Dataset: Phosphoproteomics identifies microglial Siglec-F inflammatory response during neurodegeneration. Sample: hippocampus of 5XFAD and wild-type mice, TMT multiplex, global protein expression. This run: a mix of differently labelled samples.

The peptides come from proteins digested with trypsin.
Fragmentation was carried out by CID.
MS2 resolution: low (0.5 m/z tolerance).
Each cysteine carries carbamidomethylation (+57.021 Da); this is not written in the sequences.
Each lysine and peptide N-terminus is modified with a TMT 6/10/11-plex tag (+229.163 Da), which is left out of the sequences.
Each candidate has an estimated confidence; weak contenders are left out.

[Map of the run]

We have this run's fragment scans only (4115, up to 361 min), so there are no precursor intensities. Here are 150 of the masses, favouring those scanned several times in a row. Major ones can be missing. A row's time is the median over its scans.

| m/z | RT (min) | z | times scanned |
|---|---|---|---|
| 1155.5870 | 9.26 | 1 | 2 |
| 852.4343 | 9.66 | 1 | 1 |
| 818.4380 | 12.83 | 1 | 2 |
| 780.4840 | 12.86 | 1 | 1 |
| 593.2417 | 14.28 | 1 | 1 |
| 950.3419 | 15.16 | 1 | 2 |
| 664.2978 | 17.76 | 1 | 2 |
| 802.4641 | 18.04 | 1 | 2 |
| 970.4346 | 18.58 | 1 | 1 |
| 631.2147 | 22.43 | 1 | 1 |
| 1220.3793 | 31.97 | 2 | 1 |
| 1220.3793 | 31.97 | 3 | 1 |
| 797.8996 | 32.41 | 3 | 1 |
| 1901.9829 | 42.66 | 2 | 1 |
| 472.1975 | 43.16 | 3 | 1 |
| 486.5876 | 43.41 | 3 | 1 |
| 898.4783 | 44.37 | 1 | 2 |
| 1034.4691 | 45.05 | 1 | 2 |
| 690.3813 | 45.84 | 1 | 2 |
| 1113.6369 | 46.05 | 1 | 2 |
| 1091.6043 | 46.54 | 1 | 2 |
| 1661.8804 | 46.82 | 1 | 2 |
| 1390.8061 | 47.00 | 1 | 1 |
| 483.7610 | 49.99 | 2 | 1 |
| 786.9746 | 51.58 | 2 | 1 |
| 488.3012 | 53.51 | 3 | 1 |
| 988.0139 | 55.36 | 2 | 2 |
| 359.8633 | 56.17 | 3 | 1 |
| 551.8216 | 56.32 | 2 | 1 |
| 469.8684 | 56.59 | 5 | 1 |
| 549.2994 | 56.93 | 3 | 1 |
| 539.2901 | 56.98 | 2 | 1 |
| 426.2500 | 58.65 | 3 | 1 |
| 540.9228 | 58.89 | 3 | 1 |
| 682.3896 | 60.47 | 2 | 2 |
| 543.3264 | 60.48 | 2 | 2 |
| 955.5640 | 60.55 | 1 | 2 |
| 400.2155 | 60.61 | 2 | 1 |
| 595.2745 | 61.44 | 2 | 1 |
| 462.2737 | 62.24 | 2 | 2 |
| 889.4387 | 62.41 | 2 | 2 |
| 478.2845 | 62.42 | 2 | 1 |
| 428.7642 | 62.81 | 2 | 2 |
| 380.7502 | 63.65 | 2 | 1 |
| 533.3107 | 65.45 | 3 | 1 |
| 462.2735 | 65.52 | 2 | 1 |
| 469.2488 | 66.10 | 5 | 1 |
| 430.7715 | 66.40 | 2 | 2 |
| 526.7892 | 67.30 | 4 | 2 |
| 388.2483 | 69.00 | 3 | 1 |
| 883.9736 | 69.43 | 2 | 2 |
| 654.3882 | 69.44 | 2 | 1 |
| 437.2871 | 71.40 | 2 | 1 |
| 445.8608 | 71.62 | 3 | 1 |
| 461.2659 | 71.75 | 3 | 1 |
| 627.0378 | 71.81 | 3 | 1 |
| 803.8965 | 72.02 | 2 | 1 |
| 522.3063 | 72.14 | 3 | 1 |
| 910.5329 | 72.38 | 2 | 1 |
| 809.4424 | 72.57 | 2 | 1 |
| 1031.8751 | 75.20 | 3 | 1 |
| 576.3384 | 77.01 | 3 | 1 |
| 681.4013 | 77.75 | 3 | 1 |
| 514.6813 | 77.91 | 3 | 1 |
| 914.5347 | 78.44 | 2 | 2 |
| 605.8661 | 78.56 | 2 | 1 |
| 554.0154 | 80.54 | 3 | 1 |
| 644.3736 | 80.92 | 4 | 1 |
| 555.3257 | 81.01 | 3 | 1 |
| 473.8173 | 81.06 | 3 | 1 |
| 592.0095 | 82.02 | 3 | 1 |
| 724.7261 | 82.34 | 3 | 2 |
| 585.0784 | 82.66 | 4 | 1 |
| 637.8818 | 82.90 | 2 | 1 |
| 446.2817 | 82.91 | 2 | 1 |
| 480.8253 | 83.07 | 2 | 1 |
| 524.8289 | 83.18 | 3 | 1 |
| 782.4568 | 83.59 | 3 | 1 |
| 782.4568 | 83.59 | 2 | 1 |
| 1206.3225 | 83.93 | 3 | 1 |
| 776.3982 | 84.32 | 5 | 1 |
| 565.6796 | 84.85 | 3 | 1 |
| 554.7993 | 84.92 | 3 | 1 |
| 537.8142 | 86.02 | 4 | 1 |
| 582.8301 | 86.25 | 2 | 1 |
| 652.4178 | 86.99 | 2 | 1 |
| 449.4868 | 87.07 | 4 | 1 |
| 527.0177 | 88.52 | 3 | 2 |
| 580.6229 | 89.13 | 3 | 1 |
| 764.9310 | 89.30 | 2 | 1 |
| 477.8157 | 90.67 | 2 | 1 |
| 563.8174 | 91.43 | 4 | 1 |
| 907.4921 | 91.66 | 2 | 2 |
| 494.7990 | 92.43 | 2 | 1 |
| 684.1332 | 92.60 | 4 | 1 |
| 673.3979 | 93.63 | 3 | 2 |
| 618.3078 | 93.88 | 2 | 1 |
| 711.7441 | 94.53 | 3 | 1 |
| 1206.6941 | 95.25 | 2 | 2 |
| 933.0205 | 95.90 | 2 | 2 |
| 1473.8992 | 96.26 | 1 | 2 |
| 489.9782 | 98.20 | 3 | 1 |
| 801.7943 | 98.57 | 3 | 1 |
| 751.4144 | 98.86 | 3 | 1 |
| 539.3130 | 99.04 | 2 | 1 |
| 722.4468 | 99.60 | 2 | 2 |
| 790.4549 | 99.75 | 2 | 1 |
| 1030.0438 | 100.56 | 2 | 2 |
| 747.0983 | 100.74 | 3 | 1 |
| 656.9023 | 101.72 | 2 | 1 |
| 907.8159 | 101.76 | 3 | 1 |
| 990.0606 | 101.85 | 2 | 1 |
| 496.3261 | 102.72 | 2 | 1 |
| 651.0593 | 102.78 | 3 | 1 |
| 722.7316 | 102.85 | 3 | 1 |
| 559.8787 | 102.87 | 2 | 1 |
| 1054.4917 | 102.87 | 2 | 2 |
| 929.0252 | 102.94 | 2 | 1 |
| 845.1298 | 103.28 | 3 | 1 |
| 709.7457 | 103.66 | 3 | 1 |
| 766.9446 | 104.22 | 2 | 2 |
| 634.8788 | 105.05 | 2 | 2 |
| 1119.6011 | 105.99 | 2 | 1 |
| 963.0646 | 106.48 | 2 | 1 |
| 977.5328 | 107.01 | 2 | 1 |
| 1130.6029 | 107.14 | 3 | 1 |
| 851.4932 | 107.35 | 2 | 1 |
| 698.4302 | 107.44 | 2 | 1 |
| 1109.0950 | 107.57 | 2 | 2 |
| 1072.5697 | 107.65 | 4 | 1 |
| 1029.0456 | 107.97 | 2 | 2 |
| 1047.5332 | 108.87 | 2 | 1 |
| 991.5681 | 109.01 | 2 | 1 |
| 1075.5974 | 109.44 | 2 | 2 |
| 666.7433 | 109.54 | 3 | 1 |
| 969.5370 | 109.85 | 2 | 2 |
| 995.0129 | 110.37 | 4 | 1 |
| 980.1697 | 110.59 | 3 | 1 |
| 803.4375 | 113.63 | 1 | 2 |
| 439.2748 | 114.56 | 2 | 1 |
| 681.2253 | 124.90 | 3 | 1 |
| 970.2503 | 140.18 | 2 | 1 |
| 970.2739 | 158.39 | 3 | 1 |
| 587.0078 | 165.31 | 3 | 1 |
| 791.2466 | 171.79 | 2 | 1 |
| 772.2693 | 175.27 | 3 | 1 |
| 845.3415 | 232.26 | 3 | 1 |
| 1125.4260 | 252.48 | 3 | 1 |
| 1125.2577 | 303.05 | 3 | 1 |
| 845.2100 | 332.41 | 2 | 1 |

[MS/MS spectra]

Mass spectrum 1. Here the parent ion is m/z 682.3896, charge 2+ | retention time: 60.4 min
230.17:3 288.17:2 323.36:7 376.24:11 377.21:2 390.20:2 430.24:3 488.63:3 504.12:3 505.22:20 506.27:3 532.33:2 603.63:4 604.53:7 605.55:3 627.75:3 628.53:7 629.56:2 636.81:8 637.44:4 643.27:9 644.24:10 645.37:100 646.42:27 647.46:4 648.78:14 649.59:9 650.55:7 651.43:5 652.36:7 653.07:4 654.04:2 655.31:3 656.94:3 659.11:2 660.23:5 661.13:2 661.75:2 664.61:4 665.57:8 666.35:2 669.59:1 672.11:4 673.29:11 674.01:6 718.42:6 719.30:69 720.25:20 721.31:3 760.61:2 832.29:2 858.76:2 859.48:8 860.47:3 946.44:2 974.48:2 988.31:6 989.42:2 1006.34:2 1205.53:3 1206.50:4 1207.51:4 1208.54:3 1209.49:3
Best candidate: CDVDIRK
Probability correct: 99%
Protein: Actin, cytoplasmic 2 (Actg1, P63260) (or a close relative)
Interpreted peaks:
230.17 3 unknown
288.17 2 unknown
323.36 7 unknown
376.24 11 y1
377.21 2 y1 13C
390.20 2 b1
430.24 3 y5++
488.63 3 unknown
504.12 3 unknown
505.22 20 b2
506.27 3 b2 13C
532.33 2 y2
603.63 4 unknown
604.53 7 unknown
605.55 3 unknown
627.75 3 unknown
628.53 7 unknown
629.56 2 unknown
636.81 8 unknown
637.44 4 unknown
643.27 9 unknown
644.24 10 unknown
645.37 100 y3
646.42 27 y3 13C
647.46 4 unknown
648.78 14 unknown
649.59 9 unknown
650.55 7 unknown
651.43 5 unknown
652.36 7 unknown
653.07 4 unknown
654.04 2 unknown
655.31 3 unknown
656.94 3 unknown
659.11 2 unknown
660.23 5 unknown
661.13 2 unknown
661.75 2 unknown
664.61 4 unknown
665.57 8 unknown
666.35 2 unknown
669.59 1 unknown
672.11 4 unknown
673.29 11 precursor-H2O++
674.01 6 unknown
718.42 6 unknown
719.30 69 b4
720.25 20 b4 13C
721.31 3 unknown
760.61 2 unknown
832.29 2 b5
858.76 2 unknown
859.48 8 y5
860.47 3 y5 13C
946.44 2 unknown
974.48 2 unknown
988.31 6 unknown
989.42 2 unknown
1006.34 2 unknown
1205.53 3 unknown
1206.50 4 unknown
1207.51 4 unknown
1208.54 3 unknown
1209.49 3 unknown

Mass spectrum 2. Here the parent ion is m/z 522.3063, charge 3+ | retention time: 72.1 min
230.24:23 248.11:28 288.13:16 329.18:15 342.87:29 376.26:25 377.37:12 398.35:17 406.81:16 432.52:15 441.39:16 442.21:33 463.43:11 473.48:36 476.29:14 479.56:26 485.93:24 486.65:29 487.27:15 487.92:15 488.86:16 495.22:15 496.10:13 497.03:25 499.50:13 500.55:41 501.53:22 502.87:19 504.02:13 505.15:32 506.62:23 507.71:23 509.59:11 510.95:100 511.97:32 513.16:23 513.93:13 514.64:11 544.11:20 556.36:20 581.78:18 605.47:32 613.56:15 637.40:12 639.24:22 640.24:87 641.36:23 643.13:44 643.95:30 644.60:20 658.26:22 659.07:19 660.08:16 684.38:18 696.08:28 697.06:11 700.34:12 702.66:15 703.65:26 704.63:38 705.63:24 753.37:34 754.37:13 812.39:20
Best candidate: VLNQQLTNHIR
Probability correct: 99%
Protein: Dynamin-1 (Dnm1, P39053) (or a close relative)
Interpreted peaks:
230.24 23 unknown
248.11 28 unknown
288.13 16 y2
329.18 15 b1
342.87 29 unknown
376.26 25 unknown
377.37 12 unknown
398.35 17 unknown
406.81 16 b5++
432.52 15 unknown
441.39 16 y7++
442.21 33 b2
463.43 11 b6++
473.48 36 unknown
476.29 14 unknown
479.56 26 unknown
485.93 24 unknown
486.65 29 unknown
487.27 15 unknown
487.92 15 unknown
488.86 16 unknown
495.22 15 unknown
496.10 13 unknown
497.03 25 unknown
499.50 13 unknown
500.55 41 unknown
501.53 22 unknown
502.87 19 unknown
504.02 13 unknown
505.15 32 y8++
506.62 23 unknown
507.71 23 unknown
509.59 11 unknown
510.95 100 unknown
511.97 32 unknown
513.16 23 unknown
513.93 13 unknown
514.64 11 unknown
544.11 20 unknown
556.36 20 b3
581.78 18 unknown
605.47 32 unknown
613.56 15 unknown
637.40 12 unknown
639.24 22 b9++
640.24 87 y5
641.36 23 y5 13C
643.13 44 unknown
643.95 30 unknown
644.60 20 unknown
658.26 22 unknown
659.07 19 unknown
660.08 16 unknown
684.38 18 b4
696.08 28 b10++
697.06 11 unknown
700.34 12 unknown
702.66 15 unknown
703.65 26 unknown
704.63 38 unknown
705.63 24 unknown
753.37 34 y6
754.37 13 y6 13C
812.39 20 b5

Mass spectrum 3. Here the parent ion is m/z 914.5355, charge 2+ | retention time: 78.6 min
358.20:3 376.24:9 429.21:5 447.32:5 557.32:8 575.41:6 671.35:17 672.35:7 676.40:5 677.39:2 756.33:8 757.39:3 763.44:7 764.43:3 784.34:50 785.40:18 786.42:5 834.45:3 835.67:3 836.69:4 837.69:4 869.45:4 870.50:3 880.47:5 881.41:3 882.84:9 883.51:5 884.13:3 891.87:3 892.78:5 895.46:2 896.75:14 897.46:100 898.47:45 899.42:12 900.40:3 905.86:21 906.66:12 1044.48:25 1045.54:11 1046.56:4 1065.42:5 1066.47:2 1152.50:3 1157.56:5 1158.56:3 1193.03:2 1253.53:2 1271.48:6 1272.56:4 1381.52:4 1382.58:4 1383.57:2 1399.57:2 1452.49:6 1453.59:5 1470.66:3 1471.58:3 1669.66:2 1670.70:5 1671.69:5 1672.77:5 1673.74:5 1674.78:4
Best candidate: GAAQNIIPASTGAAK
Probability correct: 99%
Protein: Glyceraldehyde-3-phosphate dehydrogenase (Gapdh, P16858)
Interpreted peaks:
358.20 3 unknown
376.24 9 y1
429.21 5 unknown
447.32 5 y2
557.32 8 b4
575.41 6 y4
671.35 17 b5
672.35 7 b5 13C
676.40 5 y5
677.39 2 y5 13C
756.33 8 a6
757.39 3 unknown
763.44 7 y6
764.43 3 y6 13C
784.34 50 b6
785.40 18 b6 13C
786.42 5 unknown
834.45 3 y7
835.67 3 unknown
836.69 4 unknown
837.69 4 unknown
869.45 4 a7
870.50 3 unknown
880.47 5 b7-NH3
881.41 3 b7-NH3 13C
882.84 9 unknown
883.51 5 unknown
884.13 3 unknown
891.87 3 unknown
892.78 5 unknown
895.46 2 unknown
896.75 14 unknown
897.46 100 b7
898.47 45 b7 13C
899.42 12 unknown
900.40 3 unknown
905.86 21 unknown
906.66 12 unknown
1044.48 25 y9
1045.54 11 y9 13C
1046.56 4 unknown
1065.42 5 b9
1066.47 2 b9 13C
1152.50 3 b10
1157.56 5 y10
1158.56 3 y10 13C
1193.03 2 unknown
1253.53 2 unknown
1271.48 6 unknown
1272.56 4 unknown
1381.52 4 unknown
1382.58 4 unknown
1383.57 2 unknown
1399.57 2 unknown
1452.49 6 unknown
1453.59 5 unknown
1470.66 3 y13
1471.58 3 y13 13C
1669.66 2 unknown
1670.70 5 unknown
1671.69 5 unknown
1672.77 5 unknown
1673.74 5 unknown
1674.78 4 unknown

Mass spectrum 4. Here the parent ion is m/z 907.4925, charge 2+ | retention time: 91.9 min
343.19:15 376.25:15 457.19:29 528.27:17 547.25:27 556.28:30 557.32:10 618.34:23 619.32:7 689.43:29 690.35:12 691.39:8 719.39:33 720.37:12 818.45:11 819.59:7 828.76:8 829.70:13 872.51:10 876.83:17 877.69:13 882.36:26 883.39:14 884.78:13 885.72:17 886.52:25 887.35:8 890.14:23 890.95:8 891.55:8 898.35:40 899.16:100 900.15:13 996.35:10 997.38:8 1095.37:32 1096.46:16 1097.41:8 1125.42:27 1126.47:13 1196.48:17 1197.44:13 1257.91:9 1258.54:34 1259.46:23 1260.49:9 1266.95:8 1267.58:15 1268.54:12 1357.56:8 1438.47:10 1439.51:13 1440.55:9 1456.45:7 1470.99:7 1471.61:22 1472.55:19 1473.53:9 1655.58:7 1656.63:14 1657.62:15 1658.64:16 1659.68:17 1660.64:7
Best candidate: INVYYNEAAGNK
Probability correct: 99%
Protein: Tubulin beta-2A chain (Tubb2a, Q7TMM9)
Interpreted peaks:
343.19 15 b1
376.25 15 y1
457.19 29 b2
528.27 17 a3
547.25 27 y3
556.28 30 b3
557.32 10 b3 13C
618.34 23 y4
619.32 7 y4 13C
689.43 29 y5
690.35 12 y5 13C
691.39 8 unknown
719.39 33 b4
720.37 12 b4 13C
818.45 11 y6
819.59 7 y6 13C
828.76 8 unknown
829.70 13 unknown
872.51 10 unknown
876.83 17 unknown
877.69 13 unknown
882.36 26 b5
883.39 14 b5 13C
884.78 13 unknown
885.72 17 unknown
886.52 25 unknown
887.35 8 unknown
890.14 23 unknown
890.95 8 unknown
891.55 8 unknown
898.35 40 precursor-H2O++
899.16 100 unknown
900.15 13 unknown
996.35 10 b6
997.38 8 unknown
1095.37 32 y8
1096.46 16 y8 13C
1097.41 8 unknown
1125.42 27 b7
1126.47 13 b7 13C
1196.48 17 b8
1197.44 13 b8 13C
1257.91 9 unknown
1258.54 34 y9
1259.46 23 y9 13C
1260.49 9 unknown
1266.95 8 unknown
1267.58 15 b9
1268.54 12 b9 13C
1357.56 8 y10
1438.47 10 unknown
1439.51 13 unknown
1440.55 9 unknown
1456.45 7 unknown
1470.99 7 unknown
1471.61 22 y11
1472.55 19 y11 13C
1473.53 9 unknown
1655.58 7 unknown
1656.63 14 unknown
1657.62 15 unknown
1658.64 16 unknown
1659.68 17 unknown
1660.64 7 unknown

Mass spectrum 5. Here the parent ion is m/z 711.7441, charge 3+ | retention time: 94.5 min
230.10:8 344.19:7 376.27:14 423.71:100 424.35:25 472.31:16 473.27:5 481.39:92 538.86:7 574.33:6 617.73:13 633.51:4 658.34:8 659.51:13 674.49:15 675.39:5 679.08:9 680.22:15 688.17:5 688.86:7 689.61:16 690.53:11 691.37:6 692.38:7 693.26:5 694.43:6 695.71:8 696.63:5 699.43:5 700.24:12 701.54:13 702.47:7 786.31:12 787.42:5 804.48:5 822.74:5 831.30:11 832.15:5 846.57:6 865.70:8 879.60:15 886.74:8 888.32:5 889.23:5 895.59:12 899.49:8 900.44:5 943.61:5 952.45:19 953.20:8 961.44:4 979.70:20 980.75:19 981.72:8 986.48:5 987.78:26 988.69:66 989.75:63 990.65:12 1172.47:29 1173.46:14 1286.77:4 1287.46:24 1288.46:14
Best candidate: NQWQLSADDLKK
Probability correct: 99%
Protein: 2',3'-cyclic-nucleotide 3'-phosphodiesterase (Cnp, P16330)
Interpreted peaks:
230.10 8 unknown
344.19 7 b1
376.27 14 y1
423.71 100 y3++
424.35 25 unknown
472.31 16 b2
473.27 5 b2 13C
481.39 92 y4++
538.86 7 y5++
574.33 6 y6++
617.73 13 y7++
633.51 4 unknown
658.34 8 b3
659.51 13 unknown
674.49 15 y8++
675.39 5 unknown
679.08 9 unknown
680.22 15 unknown
688.17 5 unknown
688.86 7 unknown
689.61 16 unknown
690.53 11 unknown
691.37 6 unknown
692.38 7 unknown
693.26 5 unknown
694.43 6 unknown
695.71 8 unknown
696.63 5 unknown
699.43 5 unknown
700.24 12 unknown
701.54 13 unknown
702.47 7 unknown
786.31 12 b4
787.42 5 b4 13C
804.48 5 unknown
822.74 5 unknown
831.30 11 y10++
832.15 5 unknown
846.57 6 y3
865.70 8 unknown
879.60 15 b11++
886.74 8 unknown
888.32 5 unknown
889.23 5 unknown
895.59 12 y11++
899.49 8 b5
900.44 5 b5 13C
943.61 5 y4-H2O
952.45 19 unknown
953.20 8 unknown
961.44 4 y4
979.70 20 unknown
980.75 19 unknown
981.72 8 unknown
986.48 5 b6
987.78 26 unknown
988.69 66 unknown
989.75 63 unknown
990.65 12 unknown
1172.47 29 b8
1173.46 14 b8 13C
1286.77 4 unknown
1287.46 24 b9
1288.46 14 b9 13C

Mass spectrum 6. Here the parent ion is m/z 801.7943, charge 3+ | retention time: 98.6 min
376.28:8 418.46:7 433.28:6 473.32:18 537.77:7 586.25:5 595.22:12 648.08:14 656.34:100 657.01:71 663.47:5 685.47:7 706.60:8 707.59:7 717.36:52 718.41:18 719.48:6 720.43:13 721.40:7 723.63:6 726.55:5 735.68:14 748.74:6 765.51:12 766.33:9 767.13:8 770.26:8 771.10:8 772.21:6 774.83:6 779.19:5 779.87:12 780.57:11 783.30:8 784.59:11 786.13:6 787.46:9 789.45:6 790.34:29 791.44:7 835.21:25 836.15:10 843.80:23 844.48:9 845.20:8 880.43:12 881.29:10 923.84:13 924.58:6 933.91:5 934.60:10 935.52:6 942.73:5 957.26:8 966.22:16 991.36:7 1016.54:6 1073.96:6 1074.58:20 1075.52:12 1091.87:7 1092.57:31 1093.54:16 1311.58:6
Best candidate: LHIIEVGTPPTGNQPFPK
Probability correct: 99%
Protein: Clathrin heavy chain 1 (Cltc, Q68FD5)
Interpreted peaks:
376.28 8 y1
418.46 7 unknown
433.28 6 unknown
473.32 18 y2
537.77 7 unknown
586.25 5 unknown
595.22 12 b9++
648.08 14 unknown
656.34 100 y10++
657.01 71 unknown
663.47 5 unknown
685.47 7 unknown
706.60 8 b4 or y11++
707.59 7 unknown
717.36 52 y4
718.41 18 y4 13C
719.48 6 unknown
720.43 13 unknown
721.40 7 unknown
723.63 6 unknown
726.55 5 unknown
735.68 14 y12++
748.74 6 unknown
765.51 12 unknown
766.33 9 unknown
767.13 8 unknown
770.26 8 unknown
771.10 8 unknown
772.21 6 unknown
774.83 6 unknown
779.19 5 unknown
779.87 12 b13++
780.57 11 unknown
783.30 8 unknown
784.59 11 unknown
786.13 6 unknown
787.46 9 unknown
789.45 6 unknown
790.34 29 unknown
791.44 7 unknown
835.21 25 unknown
836.15 10 unknown
843.80 23 b14++
844.48 9 unknown
845.20 8 y5
880.43 12 unknown
881.29 10 unknown
923.84 13 unknown
924.58 6 unknown
933.91 5 unknown
934.60 10 b6
935.52 6 b6 13C
942.73 5 unknown
957.26 8 unknown
966.22 16 b16++
991.36 7 b7
1016.54 6 y7
1073.96 6 unknown
1074.58 20 b8-H2O
1075.52 12 b8-H2O 13C
1091.87 7 unknown
1092.57 31 b8
1093.54 16 b8 13C
1311.58 6 y10

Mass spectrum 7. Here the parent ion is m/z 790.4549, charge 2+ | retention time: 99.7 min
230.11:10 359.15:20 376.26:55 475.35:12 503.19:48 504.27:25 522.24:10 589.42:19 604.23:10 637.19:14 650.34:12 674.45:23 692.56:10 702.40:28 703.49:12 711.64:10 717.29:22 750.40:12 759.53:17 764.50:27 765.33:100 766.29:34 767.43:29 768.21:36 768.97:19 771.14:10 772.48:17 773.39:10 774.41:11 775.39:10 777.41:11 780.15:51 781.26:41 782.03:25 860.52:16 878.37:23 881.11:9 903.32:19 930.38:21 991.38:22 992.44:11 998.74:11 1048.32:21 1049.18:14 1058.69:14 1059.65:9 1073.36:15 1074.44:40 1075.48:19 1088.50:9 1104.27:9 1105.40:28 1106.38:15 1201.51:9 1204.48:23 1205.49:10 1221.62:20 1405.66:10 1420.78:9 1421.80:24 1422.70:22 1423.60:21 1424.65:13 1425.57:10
Best candidate: EYQDLLNVK
Probability correct: 99%
Protein: Glial fibrillary acidic protein (Gfap, P03995) (or a close relative)
Interpreted peaks:
230.11 10 unknown
359.15 20 b1
376.26 55 y1
475.35 12 y2
503.19 48 unknown
504.27 25 unknown
522.24 10 b2
589.42 19 y3
604.23 10 unknown
637.19 14 unknown
650.34 12 b3
674.45 23 unknown
692.56 10 unknown
702.40 28 y4
703.49 12 y4 13C
711.64 10 unknown
717.29 22 unknown
750.40 12 unknown
759.53 17 unknown
764.50 27 unknown
765.33 100 b4
766.29 34 b4 13C
767.43 29 unknown
768.21 36 unknown
768.97 19 unknown
771.14 10 unknown
772.48 17 unknown
773.39 10 unknown
774.41 11 unknown
775.39 10 unknown
777.41 11 unknown
780.15 51 unknown
781.26 41 unknown
782.03 25 unknown
860.52 16 b5-H2O
878.37 23 b5
881.11 9 unknown
903.32 19 unknown
930.38 21 y6
991.38 22 b6
992.44 11 b6 13C
998.74 11 unknown
1048.32 21 unknown
1049.18 14 unknown
1058.69 14 y7
1059.65 9 y7 13C
1073.36 15 unknown
1074.44 40 unknown
1075.48 19 unknown
1088.50 9 b7-NH3
1104.27 9 unknown
1105.40 28 b7
1106.38 15 b7 13C
1201.51 9 unknown
1204.48 23 b8
1205.49 10 b8 13C
1221.62 20 y8
1405.66 10 unknown
1420.78 9 unknown
1421.80 24 unknown
1422.70 22 unknown
1423.60 21 unknown
1424.65 13 unknown
1425.57 10 unknown

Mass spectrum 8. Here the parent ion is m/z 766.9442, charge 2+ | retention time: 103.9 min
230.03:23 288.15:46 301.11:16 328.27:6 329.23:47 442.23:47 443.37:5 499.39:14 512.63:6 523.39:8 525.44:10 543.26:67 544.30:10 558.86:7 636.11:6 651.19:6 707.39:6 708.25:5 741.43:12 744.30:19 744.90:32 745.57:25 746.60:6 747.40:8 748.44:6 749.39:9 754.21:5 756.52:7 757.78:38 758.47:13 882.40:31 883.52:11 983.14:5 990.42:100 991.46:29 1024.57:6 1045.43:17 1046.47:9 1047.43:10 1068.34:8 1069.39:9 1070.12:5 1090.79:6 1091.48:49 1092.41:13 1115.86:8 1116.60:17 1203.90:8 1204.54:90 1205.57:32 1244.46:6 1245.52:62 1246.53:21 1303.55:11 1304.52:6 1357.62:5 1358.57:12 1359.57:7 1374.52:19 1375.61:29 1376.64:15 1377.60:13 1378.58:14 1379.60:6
Best candidate: VLTPELYAELR
Probability correct: 99%
Protein: Creatine kinase B-type (Ckb, Q04447)
Interpreted peaks:
230.03 23 unknown
288.15 46 y2
301.11 16 a1
328.27 6 unknown
329.23 47 b1
442.23 47 b2
443.37 5 b2 13C
499.39 14 unknown
512.63 6 unknown
523.39 8 unknown
525.44 10 unknown
543.26 67 b3
544.30 10 b3 13C
558.86 7 unknown
636.11 6 unknown
651.19 6 y5
707.39 6 unknown
708.25 5 unknown
741.43 12 unknown
744.30 19 unknown
744.90 32 unknown
745.57 25 unknown
746.60 6 unknown
747.40 8 y6-NH3
748.44 6 unknown
749.39 9 unknown
754.21 5 unknown
756.52 7 unknown
757.78 38 precursor-H2O++
758.47 13 unknown
882.40 31 b6
883.52 11 b6 13C
983.14 5 unknown
990.42 100 y8
991.46 29 y8 13C
1024.57 6 unknown
1045.43 17 b7
1046.47 9 b7 13C
1047.43 10 unknown
1068.34 8 unknown
1069.39 9 unknown
1070.12 5 unknown
1090.79 6 unknown
1091.48 49 y9
1092.41 13 y9 13C
1115.86 8 unknown
1116.60 17 b8
1203.90 8 unknown
1204.54 90 y10
1205.57 32 y10 13C
1244.46 6 unknown
1245.52 62 b9
1246.53 21 b9 13C
1303.55 11 unknown
1304.52 6 unknown
1357.62 5 unknown
1358.57 12 b10
1359.57 7 b10 13C
1374.52 19 unknown
1375.61 29 unknown
1376.64 15 unknown
1377.60 13 unknown
1378.58 14 unknown
1379.60 6 unknown

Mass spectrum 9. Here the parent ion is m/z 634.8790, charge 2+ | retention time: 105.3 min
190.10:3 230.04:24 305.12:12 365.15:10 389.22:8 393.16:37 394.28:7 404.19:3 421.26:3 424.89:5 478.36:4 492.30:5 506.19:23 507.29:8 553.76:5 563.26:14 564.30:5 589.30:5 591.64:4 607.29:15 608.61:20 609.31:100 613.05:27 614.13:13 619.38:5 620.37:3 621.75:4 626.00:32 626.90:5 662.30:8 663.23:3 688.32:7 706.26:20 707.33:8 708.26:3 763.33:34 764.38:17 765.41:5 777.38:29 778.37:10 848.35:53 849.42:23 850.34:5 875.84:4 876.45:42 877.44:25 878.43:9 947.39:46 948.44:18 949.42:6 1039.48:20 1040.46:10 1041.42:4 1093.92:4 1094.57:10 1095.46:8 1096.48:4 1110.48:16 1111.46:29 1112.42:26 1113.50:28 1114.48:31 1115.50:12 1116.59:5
Best candidate: YLTVAAVFR
Probability correct: 99%
Protein: Tubulin beta-4A chain (Tubb4a, Q9D6F9) (or a close relative)
Interpreted peaks:
190.10 3 unknown
230.04 24 unknown
305.12 12 y2-NH3
365.15 10 a1
389.22 8 unknown
393.16 37 b1
394.28 7 b1 13C
404.19 3 y3-NH3
421.26 3 y3
424.89 5 unknown
478.36 4 a2
492.30 5 y4
506.19 23 b2
507.29 8 b2 13C
553.76 5 unknown
563.26 14 y5
564.30 5 y5 13C
589.30 5 b3-H2O
591.64 4 unknown
607.29 15 b3
608.61 20 unknown
609.31 100 unknown
613.05 27 unknown
614.13 13 unknown
619.38 5 unknown
620.37 3 unknown
621.75 4 unknown
626.00 32 precursor-H2O++
626.90 5 unknown
662.30 8 y6
663.23 3 y6 13C
688.32 7 b4-H2O
706.26 20 b4
707.33 8 b4 13C
708.26 3 unknown
763.33 34 y7
764.38 17 y7 13C
765.41 5 unknown
777.38 29 b5
778.37 10 b5 13C
848.35 53 b6
849.42 23 b6 13C
850.34 5 unknown
875.84 4 unknown
876.45 42 y8
877.44 25 y8 13C
878.43 9 unknown
947.39 46 b7
948.44 18 b7 13C
949.42 6 unknown
1039.48 20 unknown
1040.46 10 unknown
1041.42 4 unknown
1093.92 4 unknown
1094.57 10 b8
1095.46 8 b8 13C
1096.48 4 unknown
1110.48 16 unknown
1111.46 29 unknown
1112.42 26 unknown
1113.50 28 unknown
1114.48 31 unknown
1115.50 12 unknown
1116.59 5 unknown

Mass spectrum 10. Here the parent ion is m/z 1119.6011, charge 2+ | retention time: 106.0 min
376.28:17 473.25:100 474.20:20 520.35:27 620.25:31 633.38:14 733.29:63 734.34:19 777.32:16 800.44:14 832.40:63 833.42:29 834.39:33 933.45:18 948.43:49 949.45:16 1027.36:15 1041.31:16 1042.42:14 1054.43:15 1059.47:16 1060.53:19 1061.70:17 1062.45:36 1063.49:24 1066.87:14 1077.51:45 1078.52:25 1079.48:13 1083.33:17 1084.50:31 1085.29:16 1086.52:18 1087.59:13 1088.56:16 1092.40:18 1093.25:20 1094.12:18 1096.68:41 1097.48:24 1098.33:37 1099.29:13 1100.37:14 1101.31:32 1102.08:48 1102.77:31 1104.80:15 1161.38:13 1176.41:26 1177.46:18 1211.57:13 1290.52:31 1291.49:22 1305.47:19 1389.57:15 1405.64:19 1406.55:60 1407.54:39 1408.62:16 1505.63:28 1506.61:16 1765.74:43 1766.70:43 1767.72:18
Best candidate: GADFLVTEVENGGSLGSK
Probability correct: 99%
Protein: Pyruvate kinase PKM (Pkm, P52480)
Interpreted peaks:
376.28 17 y1
473.25 100 b3
474.20 20 b3 13C
520.35 27 y3
620.25 31 b4
633.38 14 y4
733.29 63 b5
734.34 19 b5 13C
777.32 16 y6
800.44 14 unknown
832.40 63 b6
833.42 29 b6 13C
834.39 33 y7
933.45 18 b7
948.43 49 y8
949.45 16 y8 13C
1027.36 15 unknown
1041.31 16 unknown
1042.42 14 unknown
1054.43 15 unknown
1059.47 16 y9-H2O
1060.53 19 y9-NH3
1061.70 17 unknown
1062.45 36 b8
1063.49 24 b8 13C
1066.87 14 unknown
1077.51 45 y9
1078.52 25 y9 13C
1079.48 13 unknown
1083.33 17 unknown
1084.50 31 unknown
1085.29 16 unknown
1086.52 18 unknown
1087.59 13 unknown
1088.56 16 unknown
1092.40 18 unknown
1093.25 20 unknown
1094.12 18 unknown
1096.68 41 unknown
1097.48 24 unknown
1098.33 37 unknown
1099.29 13 unknown
1100.37 14 unknown
1101.31 32 unknown
1102.08 48 unknown
1102.77 31 unknown
1104.80 15 unknown
1161.38 13 unknown
1176.41 26 y10
1177.46 18 y10 13C
1211.57 13 unknown
1290.52 31 b10
1291.49 22 b10 13C
1305.47 19 y11
1389.57 15 y12-NH3
1405.64 19 unknown
1406.55 60 y12
1407.54 39 y12 13C
1408.62 16 unknown
1505.63 28 y13
1506.61 16 y13 13C
1765.74 43 y15
1766.70 43 y15 13C
1767.72 18 unknown

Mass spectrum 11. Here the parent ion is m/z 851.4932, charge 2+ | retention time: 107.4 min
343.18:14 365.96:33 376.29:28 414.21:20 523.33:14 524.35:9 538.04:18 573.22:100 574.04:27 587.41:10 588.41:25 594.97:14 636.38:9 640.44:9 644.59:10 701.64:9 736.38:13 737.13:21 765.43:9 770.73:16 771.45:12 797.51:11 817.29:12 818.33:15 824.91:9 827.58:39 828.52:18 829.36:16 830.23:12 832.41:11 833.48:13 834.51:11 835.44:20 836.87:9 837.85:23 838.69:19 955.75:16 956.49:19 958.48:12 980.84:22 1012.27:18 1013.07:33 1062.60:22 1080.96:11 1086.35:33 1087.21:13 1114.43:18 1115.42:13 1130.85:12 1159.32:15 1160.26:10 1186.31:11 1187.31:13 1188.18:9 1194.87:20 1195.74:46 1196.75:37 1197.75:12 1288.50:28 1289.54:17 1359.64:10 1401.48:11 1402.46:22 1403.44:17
Best candidate: LAPEVMEDLVK
Probability correct: 90%
Protein: Visinin-like protein 1 (Vsnl1, P62761)
Interpreted peaks:
343.18 14 b1
365.96 33 unknown
376.29 28 y1
414.21 20 b2
523.33 14 unknown
524.35 9 unknown
538.04 18 unknown
573.22 100 unknown
574.04 27 unknown
587.41 10 unknown
588.41 25 y3
594.97 14 unknown
636.38 9 unknown
640.44 9 b4
644.59 10 unknown
701.64 9 unknown
736.38 13 unknown
737.13 21 unknown
765.43 9 unknown
770.73 16 unknown
771.45 12 unknown
797.51 11 unknown
817.29 12 unknown
818.33 15 unknown
824.91 9 unknown
827.58 39 unknown
828.52 18 unknown
829.36 16 unknown
830.23 12 unknown
832.41 11 y5
833.48 13 unknown
834.51 11 unknown
835.44 20 unknown
836.87 9 unknown
837.85 23 unknown
838.69 19 unknown
955.75 16 unknown
956.49 19 unknown
958.48 12 unknown
980.84 22 unknown
1012.27 18 unknown
1013.07 33 unknown
1062.60 22 y7
1080.96 11 unknown
1086.35 33 unknown
1087.21 13 unknown
1114.43 18 b8
1115.42 13 b8 13C
1130.85 12 unknown
1159.32 15 unknown
1160.26 10 unknown
1186.31 11 unknown
1187.31 13 unknown
1188.18 9 unknown
1194.87 20 unknown
1195.74 46 unknown
1196.75 37 unknown
1197.75 12 unknown
1288.50 28 y9
1289.54 17 y9 13C
1359.64 10 y10
1401.48 11 unknown
1402.46 22 unknown
1403.44 17 unknown

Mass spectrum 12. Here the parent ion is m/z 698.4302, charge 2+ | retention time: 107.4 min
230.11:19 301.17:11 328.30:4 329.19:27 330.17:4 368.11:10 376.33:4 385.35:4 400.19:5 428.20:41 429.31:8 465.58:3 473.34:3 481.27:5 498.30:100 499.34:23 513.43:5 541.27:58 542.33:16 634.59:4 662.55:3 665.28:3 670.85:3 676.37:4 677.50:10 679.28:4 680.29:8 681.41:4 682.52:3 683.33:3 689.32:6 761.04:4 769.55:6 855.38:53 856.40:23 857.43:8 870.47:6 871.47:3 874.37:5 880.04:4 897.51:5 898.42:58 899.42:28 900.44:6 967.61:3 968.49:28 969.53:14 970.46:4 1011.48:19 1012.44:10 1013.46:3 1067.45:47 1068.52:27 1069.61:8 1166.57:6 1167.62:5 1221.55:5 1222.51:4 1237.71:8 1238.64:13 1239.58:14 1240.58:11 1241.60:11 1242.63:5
Best candidate: VVLPMELPIR
Probability correct: 99%
Protein: Cytochrome c oxidase subunit 2 (Mtco2, P00405)
Interpreted peaks:
230.11 19 unknown
301.17 11 a1
328.30 4 unknown
329.19 27 b1
330.17 4 unknown
368.11 10 y3-NH3
376.33 4 unknown
385.35 4 unknown
400.19 5 a2
428.20 41 b2
429.31 8 b2 13C
465.58 3 unknown
473.34 3 unknown
481.27 5 y4-NH3
498.30 100 y4
499.34 23 y4 13C
513.43 5 a3
541.27 58 b3
542.33 16 b3 13C
634.59 4 unknown
662.55 3 unknown
665.28 3 unknown
670.85 3 unknown
676.37 4 unknown
677.50 10 unknown
679.28 4 unknown
680.29 8 unknown
681.41 4 unknown
682.52 3 unknown
683.33 3 unknown
689.32 6 precursor-H2O++
761.04 4 unknown
769.55 6 unknown
855.38 53 y7
856.40 23 y7 13C
857.43 8 unknown
870.47 6 a6
871.47 3 unknown
874.37 5 unknown
880.04 4 unknown
897.51 5 unknown
898.42 58 b6
899.42 28 b6 13C
900.44 6 unknown
967.61 3 unknown
968.49 28 y8
969.53 14 y8 13C
970.46 4 unknown
1011.48 19 b7
1012.44 10 b7 13C
1013.46 3 unknown
1067.45 47 y9
1068.52 27 y9 13C
1069.61 8 unknown
1166.57 6 unknown
1167.62 5 unknown
1221.55 5 b9
1222.51 4 b9 13C
1237.71 8 unknown
1238.64 13 unknown
1239.58 14 unknown
1240.58 11 unknown
1241.60 11 unknown
1242.63 5 unknown

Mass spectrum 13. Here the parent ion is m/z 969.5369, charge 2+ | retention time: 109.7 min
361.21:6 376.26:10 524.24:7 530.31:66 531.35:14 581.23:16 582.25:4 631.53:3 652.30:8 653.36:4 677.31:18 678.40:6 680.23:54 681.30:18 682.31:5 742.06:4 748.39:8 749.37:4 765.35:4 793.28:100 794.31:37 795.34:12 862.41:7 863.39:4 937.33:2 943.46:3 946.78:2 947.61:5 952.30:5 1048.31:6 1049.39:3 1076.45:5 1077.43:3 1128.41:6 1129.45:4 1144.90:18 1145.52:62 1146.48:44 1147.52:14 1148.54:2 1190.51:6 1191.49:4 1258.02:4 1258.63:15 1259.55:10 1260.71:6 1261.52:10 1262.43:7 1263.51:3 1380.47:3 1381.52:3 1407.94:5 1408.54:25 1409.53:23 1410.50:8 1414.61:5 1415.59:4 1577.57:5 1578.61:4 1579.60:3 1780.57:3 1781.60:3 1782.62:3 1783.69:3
Best candidate: MYGVLPWNAFPGK
Probability correct: 99%
Protein: Myelin proteolipid protein (Plp1, P60202)
Interpreted peaks:
361.21 6 b1
376.26 10 y1
524.24 7 b2
530.31 66 y3
531.35 14 y3 13C
581.23 16 b3
582.25 4 b3 13C
631.53 3 unknown
652.30 8 a4
653.36 4 unknown
677.31 18 y4
678.40 6 y4 13C
680.23 54 b4
681.30 18 b4 13C
682.31 5 unknown
742.06 4 unknown
748.39 8 y5
749.37 4 y5 13C
765.35 4 a5
793.28 100 b5
794.31 37 b5 13C
795.34 12 unknown
862.41 7 unknown
863.39 4 unknown
937.33 2 unknown
943.46 3 unknown
946.78 2 unknown
947.61 5 unknown
952.30 5 unknown
1048.31 6 unknown
1049.39 3 unknown
1076.45 5 b7
1077.43 3 b7 13C
1128.41 6 unknown
1129.45 4 unknown
1144.90 18 unknown
1145.52 62 y8
1146.48 44 y8 13C
1147.52 14 unknown
1148.54 2 unknown
1190.51 6 b8
1191.49 4 b8 13C
1258.02 4 unknown
1258.63 15 y9
1259.55 10 y9 13C
1260.71 6 unknown
1261.52 10 b9
1262.43 7 b9 13C
1263.51 3 unknown
1380.47 3 unknown
1381.52 3 unknown
1407.94 5 unknown
1408.54 25 b10
1409.53 23 b10 13C
1410.50 8 unknown
1414.61 5 y11
1415.59 4 y11 13C
1577.57 5 unknown
1578.61 4 unknown
1579.60 3 unknown
1780.57 3 unknown
1781.60 3 unknown
1782.62 3 unknown
1783.69 3 unknown

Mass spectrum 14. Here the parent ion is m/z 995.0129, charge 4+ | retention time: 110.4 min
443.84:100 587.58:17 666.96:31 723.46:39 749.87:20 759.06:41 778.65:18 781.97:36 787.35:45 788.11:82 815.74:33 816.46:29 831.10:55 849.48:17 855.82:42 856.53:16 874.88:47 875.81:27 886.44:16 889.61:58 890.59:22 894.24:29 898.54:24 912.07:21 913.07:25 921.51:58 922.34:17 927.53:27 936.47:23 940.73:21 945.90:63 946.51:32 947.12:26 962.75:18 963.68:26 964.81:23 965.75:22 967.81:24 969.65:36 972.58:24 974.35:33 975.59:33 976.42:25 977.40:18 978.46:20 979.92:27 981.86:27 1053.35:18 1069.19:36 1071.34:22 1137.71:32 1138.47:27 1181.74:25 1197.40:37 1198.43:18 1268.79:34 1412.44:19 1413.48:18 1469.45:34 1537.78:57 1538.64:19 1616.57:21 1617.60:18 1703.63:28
Best candidate: KLADQCTGLQGFLVFHSFGGGTGSGFTSLLMER
Probability correct: 99%
Protein: Tubulin alpha-1A chain (Tuba1a, P68369) (or a close relative)
Interpreted peaks:
443.84 100 b4++
587.58 17 unknown
666.96 31 b8++
723.46 39 b9++
749.87 20 unknown
759.06 41 b16+++
778.65 18 unknown
781.97 36 unknown
787.35 45 b10++
788.11 82 unknown
815.74 33 unknown
816.46 29 unknown
831.10 55 unknown
849.48 17 y7
855.82 42 b19+++
856.53 16 unknown
874.88 47 b20+++
875.81 27 unknown
886.44 16 b4
889.61 58 b12++
890.59 22 unknown
894.24 29 unknown
898.54 24 unknown
912.07 21 y18-H2O++
913.07 25 unknown
921.51 58 unknown
922.34 17 unknown
927.53 27 unknown
936.47 23 unknown
940.73 21 unknown
945.90 63 b13++
946.51 32 unknown
947.12 26 unknown
962.75 18 unknown
963.68 26 unknown
964.81 23 unknown
965.75 22 unknown
967.81 24 unknown
969.65 36 unknown
972.58 24 unknown
974.35 33 unknown
975.59 33 b24+++
976.42 25 unknown
977.40 18 unknown
978.46 20 y8-H2O
979.92 27 unknown
981.86 27 unknown
1053.35 18 y9
1069.19 36 b15++
1071.34 22 unknown
1137.71 32 b16++
1138.47 27 unknown
1181.74 25 unknown
1197.40 37 y11
1198.43 18 y11 13C
1268.79 34 unknown
1412.44 19 y14
1413.48 18 y14 13C
1469.45 34 y15
1537.78 57 unknown
1538.64 19 unknown
1616.57 21 y16
1617.60 18 y16 13C
1703.63 28 y17

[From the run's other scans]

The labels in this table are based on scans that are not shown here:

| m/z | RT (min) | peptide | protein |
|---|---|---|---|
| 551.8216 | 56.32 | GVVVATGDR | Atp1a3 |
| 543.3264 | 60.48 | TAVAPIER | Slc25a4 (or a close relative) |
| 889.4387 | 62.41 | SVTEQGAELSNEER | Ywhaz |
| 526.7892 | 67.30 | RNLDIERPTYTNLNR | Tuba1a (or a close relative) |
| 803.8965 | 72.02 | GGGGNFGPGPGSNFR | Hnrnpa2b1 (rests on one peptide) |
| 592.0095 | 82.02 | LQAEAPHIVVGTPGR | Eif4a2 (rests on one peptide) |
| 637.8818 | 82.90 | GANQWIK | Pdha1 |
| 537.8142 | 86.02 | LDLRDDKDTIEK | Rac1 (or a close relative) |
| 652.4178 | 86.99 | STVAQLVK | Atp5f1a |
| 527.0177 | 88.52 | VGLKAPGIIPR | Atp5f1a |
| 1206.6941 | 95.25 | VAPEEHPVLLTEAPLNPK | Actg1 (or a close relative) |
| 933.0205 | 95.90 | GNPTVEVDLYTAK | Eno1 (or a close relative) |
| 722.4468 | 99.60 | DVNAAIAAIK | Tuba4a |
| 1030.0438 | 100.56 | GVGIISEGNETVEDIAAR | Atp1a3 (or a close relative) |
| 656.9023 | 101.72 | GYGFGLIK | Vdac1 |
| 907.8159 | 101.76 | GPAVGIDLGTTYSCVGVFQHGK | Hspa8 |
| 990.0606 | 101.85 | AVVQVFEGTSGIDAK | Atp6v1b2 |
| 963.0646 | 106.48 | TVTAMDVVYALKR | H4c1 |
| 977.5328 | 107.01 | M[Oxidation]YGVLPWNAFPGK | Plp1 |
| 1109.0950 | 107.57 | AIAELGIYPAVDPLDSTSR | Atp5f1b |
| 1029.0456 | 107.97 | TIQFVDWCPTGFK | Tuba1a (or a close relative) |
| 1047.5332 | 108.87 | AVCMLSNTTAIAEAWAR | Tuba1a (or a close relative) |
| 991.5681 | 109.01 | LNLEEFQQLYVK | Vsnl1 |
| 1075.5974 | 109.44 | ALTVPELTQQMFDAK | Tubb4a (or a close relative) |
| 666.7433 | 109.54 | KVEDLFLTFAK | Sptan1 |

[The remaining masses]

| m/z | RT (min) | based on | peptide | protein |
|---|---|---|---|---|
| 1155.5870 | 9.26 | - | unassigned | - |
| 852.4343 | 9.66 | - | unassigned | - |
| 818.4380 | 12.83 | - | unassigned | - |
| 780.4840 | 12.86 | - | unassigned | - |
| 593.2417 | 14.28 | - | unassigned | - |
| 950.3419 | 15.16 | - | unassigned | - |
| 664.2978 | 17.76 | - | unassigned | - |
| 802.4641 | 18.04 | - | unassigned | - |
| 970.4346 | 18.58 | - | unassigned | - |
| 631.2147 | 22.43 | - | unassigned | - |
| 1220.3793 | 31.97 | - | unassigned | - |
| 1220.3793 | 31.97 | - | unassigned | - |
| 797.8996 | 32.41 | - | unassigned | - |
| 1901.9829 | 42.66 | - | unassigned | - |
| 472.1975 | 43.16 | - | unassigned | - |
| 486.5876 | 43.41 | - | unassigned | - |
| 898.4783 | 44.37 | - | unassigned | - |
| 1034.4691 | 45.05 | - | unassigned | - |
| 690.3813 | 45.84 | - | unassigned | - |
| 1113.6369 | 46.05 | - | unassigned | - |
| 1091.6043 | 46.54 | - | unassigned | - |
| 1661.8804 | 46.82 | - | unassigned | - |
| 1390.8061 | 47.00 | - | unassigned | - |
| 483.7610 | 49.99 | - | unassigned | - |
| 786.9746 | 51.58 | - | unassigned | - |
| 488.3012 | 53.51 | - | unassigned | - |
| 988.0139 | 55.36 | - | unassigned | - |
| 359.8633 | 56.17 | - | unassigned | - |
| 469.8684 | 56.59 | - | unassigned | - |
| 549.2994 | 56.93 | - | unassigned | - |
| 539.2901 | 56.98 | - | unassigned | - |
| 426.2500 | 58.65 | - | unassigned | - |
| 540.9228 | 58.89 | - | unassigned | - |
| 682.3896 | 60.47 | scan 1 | CDVDIRK | Actg1 (or a close relative) |
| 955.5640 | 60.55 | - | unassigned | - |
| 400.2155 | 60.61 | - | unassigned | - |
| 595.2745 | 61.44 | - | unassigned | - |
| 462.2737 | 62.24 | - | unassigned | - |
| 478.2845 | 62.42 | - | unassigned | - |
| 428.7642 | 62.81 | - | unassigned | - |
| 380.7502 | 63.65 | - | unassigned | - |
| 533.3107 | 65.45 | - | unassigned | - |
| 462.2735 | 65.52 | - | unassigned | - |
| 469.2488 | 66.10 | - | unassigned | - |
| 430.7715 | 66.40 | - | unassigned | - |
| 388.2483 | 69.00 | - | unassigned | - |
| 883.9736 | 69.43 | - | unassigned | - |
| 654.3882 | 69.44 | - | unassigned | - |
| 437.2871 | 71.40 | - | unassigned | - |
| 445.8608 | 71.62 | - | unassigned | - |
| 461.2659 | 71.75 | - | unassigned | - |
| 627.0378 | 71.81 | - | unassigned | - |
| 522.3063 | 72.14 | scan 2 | VLNQQLTNHIR | Dnm1 (or a close relative) |
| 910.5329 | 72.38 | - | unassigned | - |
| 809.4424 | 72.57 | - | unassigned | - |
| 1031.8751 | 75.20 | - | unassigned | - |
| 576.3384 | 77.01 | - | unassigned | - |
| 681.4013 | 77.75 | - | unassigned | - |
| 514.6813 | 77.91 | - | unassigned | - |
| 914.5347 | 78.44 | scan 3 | GAAQNIIPASTGAAK | Gapdh |
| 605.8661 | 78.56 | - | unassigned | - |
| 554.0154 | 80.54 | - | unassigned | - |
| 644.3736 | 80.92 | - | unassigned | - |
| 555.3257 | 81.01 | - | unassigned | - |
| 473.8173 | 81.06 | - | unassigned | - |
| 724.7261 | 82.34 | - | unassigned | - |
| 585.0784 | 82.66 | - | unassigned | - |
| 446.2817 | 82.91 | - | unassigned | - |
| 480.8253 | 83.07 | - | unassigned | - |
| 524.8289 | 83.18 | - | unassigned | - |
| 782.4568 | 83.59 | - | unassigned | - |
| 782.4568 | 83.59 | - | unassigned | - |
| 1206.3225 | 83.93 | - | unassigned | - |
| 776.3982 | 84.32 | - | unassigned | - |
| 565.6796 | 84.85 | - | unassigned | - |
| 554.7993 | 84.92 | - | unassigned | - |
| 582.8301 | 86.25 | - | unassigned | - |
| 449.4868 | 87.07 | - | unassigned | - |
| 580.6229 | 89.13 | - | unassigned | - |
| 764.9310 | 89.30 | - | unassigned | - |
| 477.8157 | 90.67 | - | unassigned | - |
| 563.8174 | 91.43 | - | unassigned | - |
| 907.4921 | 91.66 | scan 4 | INVYYNEAAGNK | Tubb2a |
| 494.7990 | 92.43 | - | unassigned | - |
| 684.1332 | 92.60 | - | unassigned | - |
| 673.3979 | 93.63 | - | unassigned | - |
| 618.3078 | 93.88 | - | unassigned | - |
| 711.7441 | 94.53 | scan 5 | NQWQLSADDLKK | Cnp |
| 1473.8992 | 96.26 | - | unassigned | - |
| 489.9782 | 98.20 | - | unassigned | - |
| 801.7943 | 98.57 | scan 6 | LHIIEVGTPPTGNQPFPK | Cltc |
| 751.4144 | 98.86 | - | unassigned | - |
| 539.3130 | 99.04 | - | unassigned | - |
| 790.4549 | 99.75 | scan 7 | EYQDLLNVK | Gfap (or a close relative) |
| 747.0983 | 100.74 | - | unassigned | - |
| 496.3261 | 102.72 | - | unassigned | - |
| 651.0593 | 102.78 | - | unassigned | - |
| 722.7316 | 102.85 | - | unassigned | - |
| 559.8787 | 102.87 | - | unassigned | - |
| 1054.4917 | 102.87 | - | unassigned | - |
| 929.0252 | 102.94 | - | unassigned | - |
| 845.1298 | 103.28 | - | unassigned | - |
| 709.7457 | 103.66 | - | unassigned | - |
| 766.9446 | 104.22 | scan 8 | VLTPELYAELR | Ckb |
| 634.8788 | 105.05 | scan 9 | YLTVAAVFR | Tubb4a (or a close relative) |
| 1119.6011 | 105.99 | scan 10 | GADFLVTEVENGGSLGSK | Pkm |
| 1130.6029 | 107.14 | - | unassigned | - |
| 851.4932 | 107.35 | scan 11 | LAPEVMEDLVK | Vsnl1 |
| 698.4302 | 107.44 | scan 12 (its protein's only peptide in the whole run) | VVLPMELPIR | Mtco2 (rests on one peptide) |
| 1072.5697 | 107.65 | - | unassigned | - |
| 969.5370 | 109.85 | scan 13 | MYGVLPWNAFPGK | Plp1 |
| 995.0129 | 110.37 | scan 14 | KLADQCTGLQGFLVFHSFGGGTGSGFTSLLMER | Tuba1a (or a close relative) |
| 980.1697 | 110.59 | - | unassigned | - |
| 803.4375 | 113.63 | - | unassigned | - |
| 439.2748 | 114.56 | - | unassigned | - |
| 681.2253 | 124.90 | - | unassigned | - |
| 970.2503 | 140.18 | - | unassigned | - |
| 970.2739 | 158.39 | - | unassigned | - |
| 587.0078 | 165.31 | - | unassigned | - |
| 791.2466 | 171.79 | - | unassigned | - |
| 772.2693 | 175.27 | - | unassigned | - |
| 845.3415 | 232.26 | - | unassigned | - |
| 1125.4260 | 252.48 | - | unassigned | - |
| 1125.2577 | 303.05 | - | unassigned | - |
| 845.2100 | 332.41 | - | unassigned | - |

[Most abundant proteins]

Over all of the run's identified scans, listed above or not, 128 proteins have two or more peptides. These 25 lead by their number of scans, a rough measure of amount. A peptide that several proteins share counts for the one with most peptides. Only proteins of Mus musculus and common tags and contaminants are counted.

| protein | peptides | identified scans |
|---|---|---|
| Tubulin beta-4A chain (Tubb4a, Q9D6F9) | 20 | 38 |
| Actin, cytoplasmic 2 (Actg1, P63260) (or a close relative) | 19 | 38 |
| Sodium/potassium-transporting ATPase subunit alpha-3 (Atp1a3, Q6PIC6) | 25 | 34 |
| Tubulin alpha-1A chain (Tuba1a, P68369) (or a close relative) | 21 | 34 |
| Heat shock cognate 71 kDa protein (Hspa8, P63017) | 16 | 20 |
| Glyceraldehyde-3-phosphate dehydrogenase (Gapdh, P16858) | 13 | 19 |
| Dihydropyrimidinase-related protein 2 (Dpysl2, O08553) | 12 | 19 |
| Glial fibrillary acidic protein (Gfap, P03995) | 15 | 17 |
| ATP synthase F(1) complex subunit alpha, mitochondrial (Atp5f1a, Q03265) | 12 | 17 |
| Fructose-bisphosphate aldolase A (Aldoa, P05064) | 11 | 16 |
| Clathrin heavy chain 1 (Cltc, Q68FD5) | 15 | 15 |
| Malate dehydrogenase, mitochondrial (Mdh2, P08249) | 13 | 15 |
| ATP synthase F(1) complex catalytic subunit beta, mitochondrial (Atp5f1b, P56480) | 13 | 15 |
| Calcium/calmodulin-dependent protein kinase type II subunit alpha (Camk2a, P11798) | 12 | 15 |
| Spectrin alpha chain, non-erythrocytic 1 (Sptan1, P16546) | 11 | 12 |
| 2',3'-cyclic-nucleotide 3'-phosphodiesterase (Cnp, P16330) | 10 | 12 |
| Alpha-enolase (Eno1, P17182) | 10 | 12 |
| Triosephosphate isomerase (Tpi1, P17751) | 9 | 12 |
| 14-3-3 protein zeta/delta (Ywhaz, P63101) | 8 | 12 |
| Pyruvate kinase PKM (Pkm, P52480) | 11 | 11 |
| Alpha-synuclein (Snca, O55042) | 8 | 11 |
| ADP/ATP translocase 1 (Slc25a4, P48962) | 8 | 10 |
| Sodium/potassium-transporting ATPase subunit beta-1 (Atp1b1, P14094) | 8 | 10 |
| Excitatory amino acid transporter 2 (Slc1a2, P43006) | 6 | 10 |
| Tubulin beta-2A chain (Tubb2a, Q7TMM9) | 5 | 10 |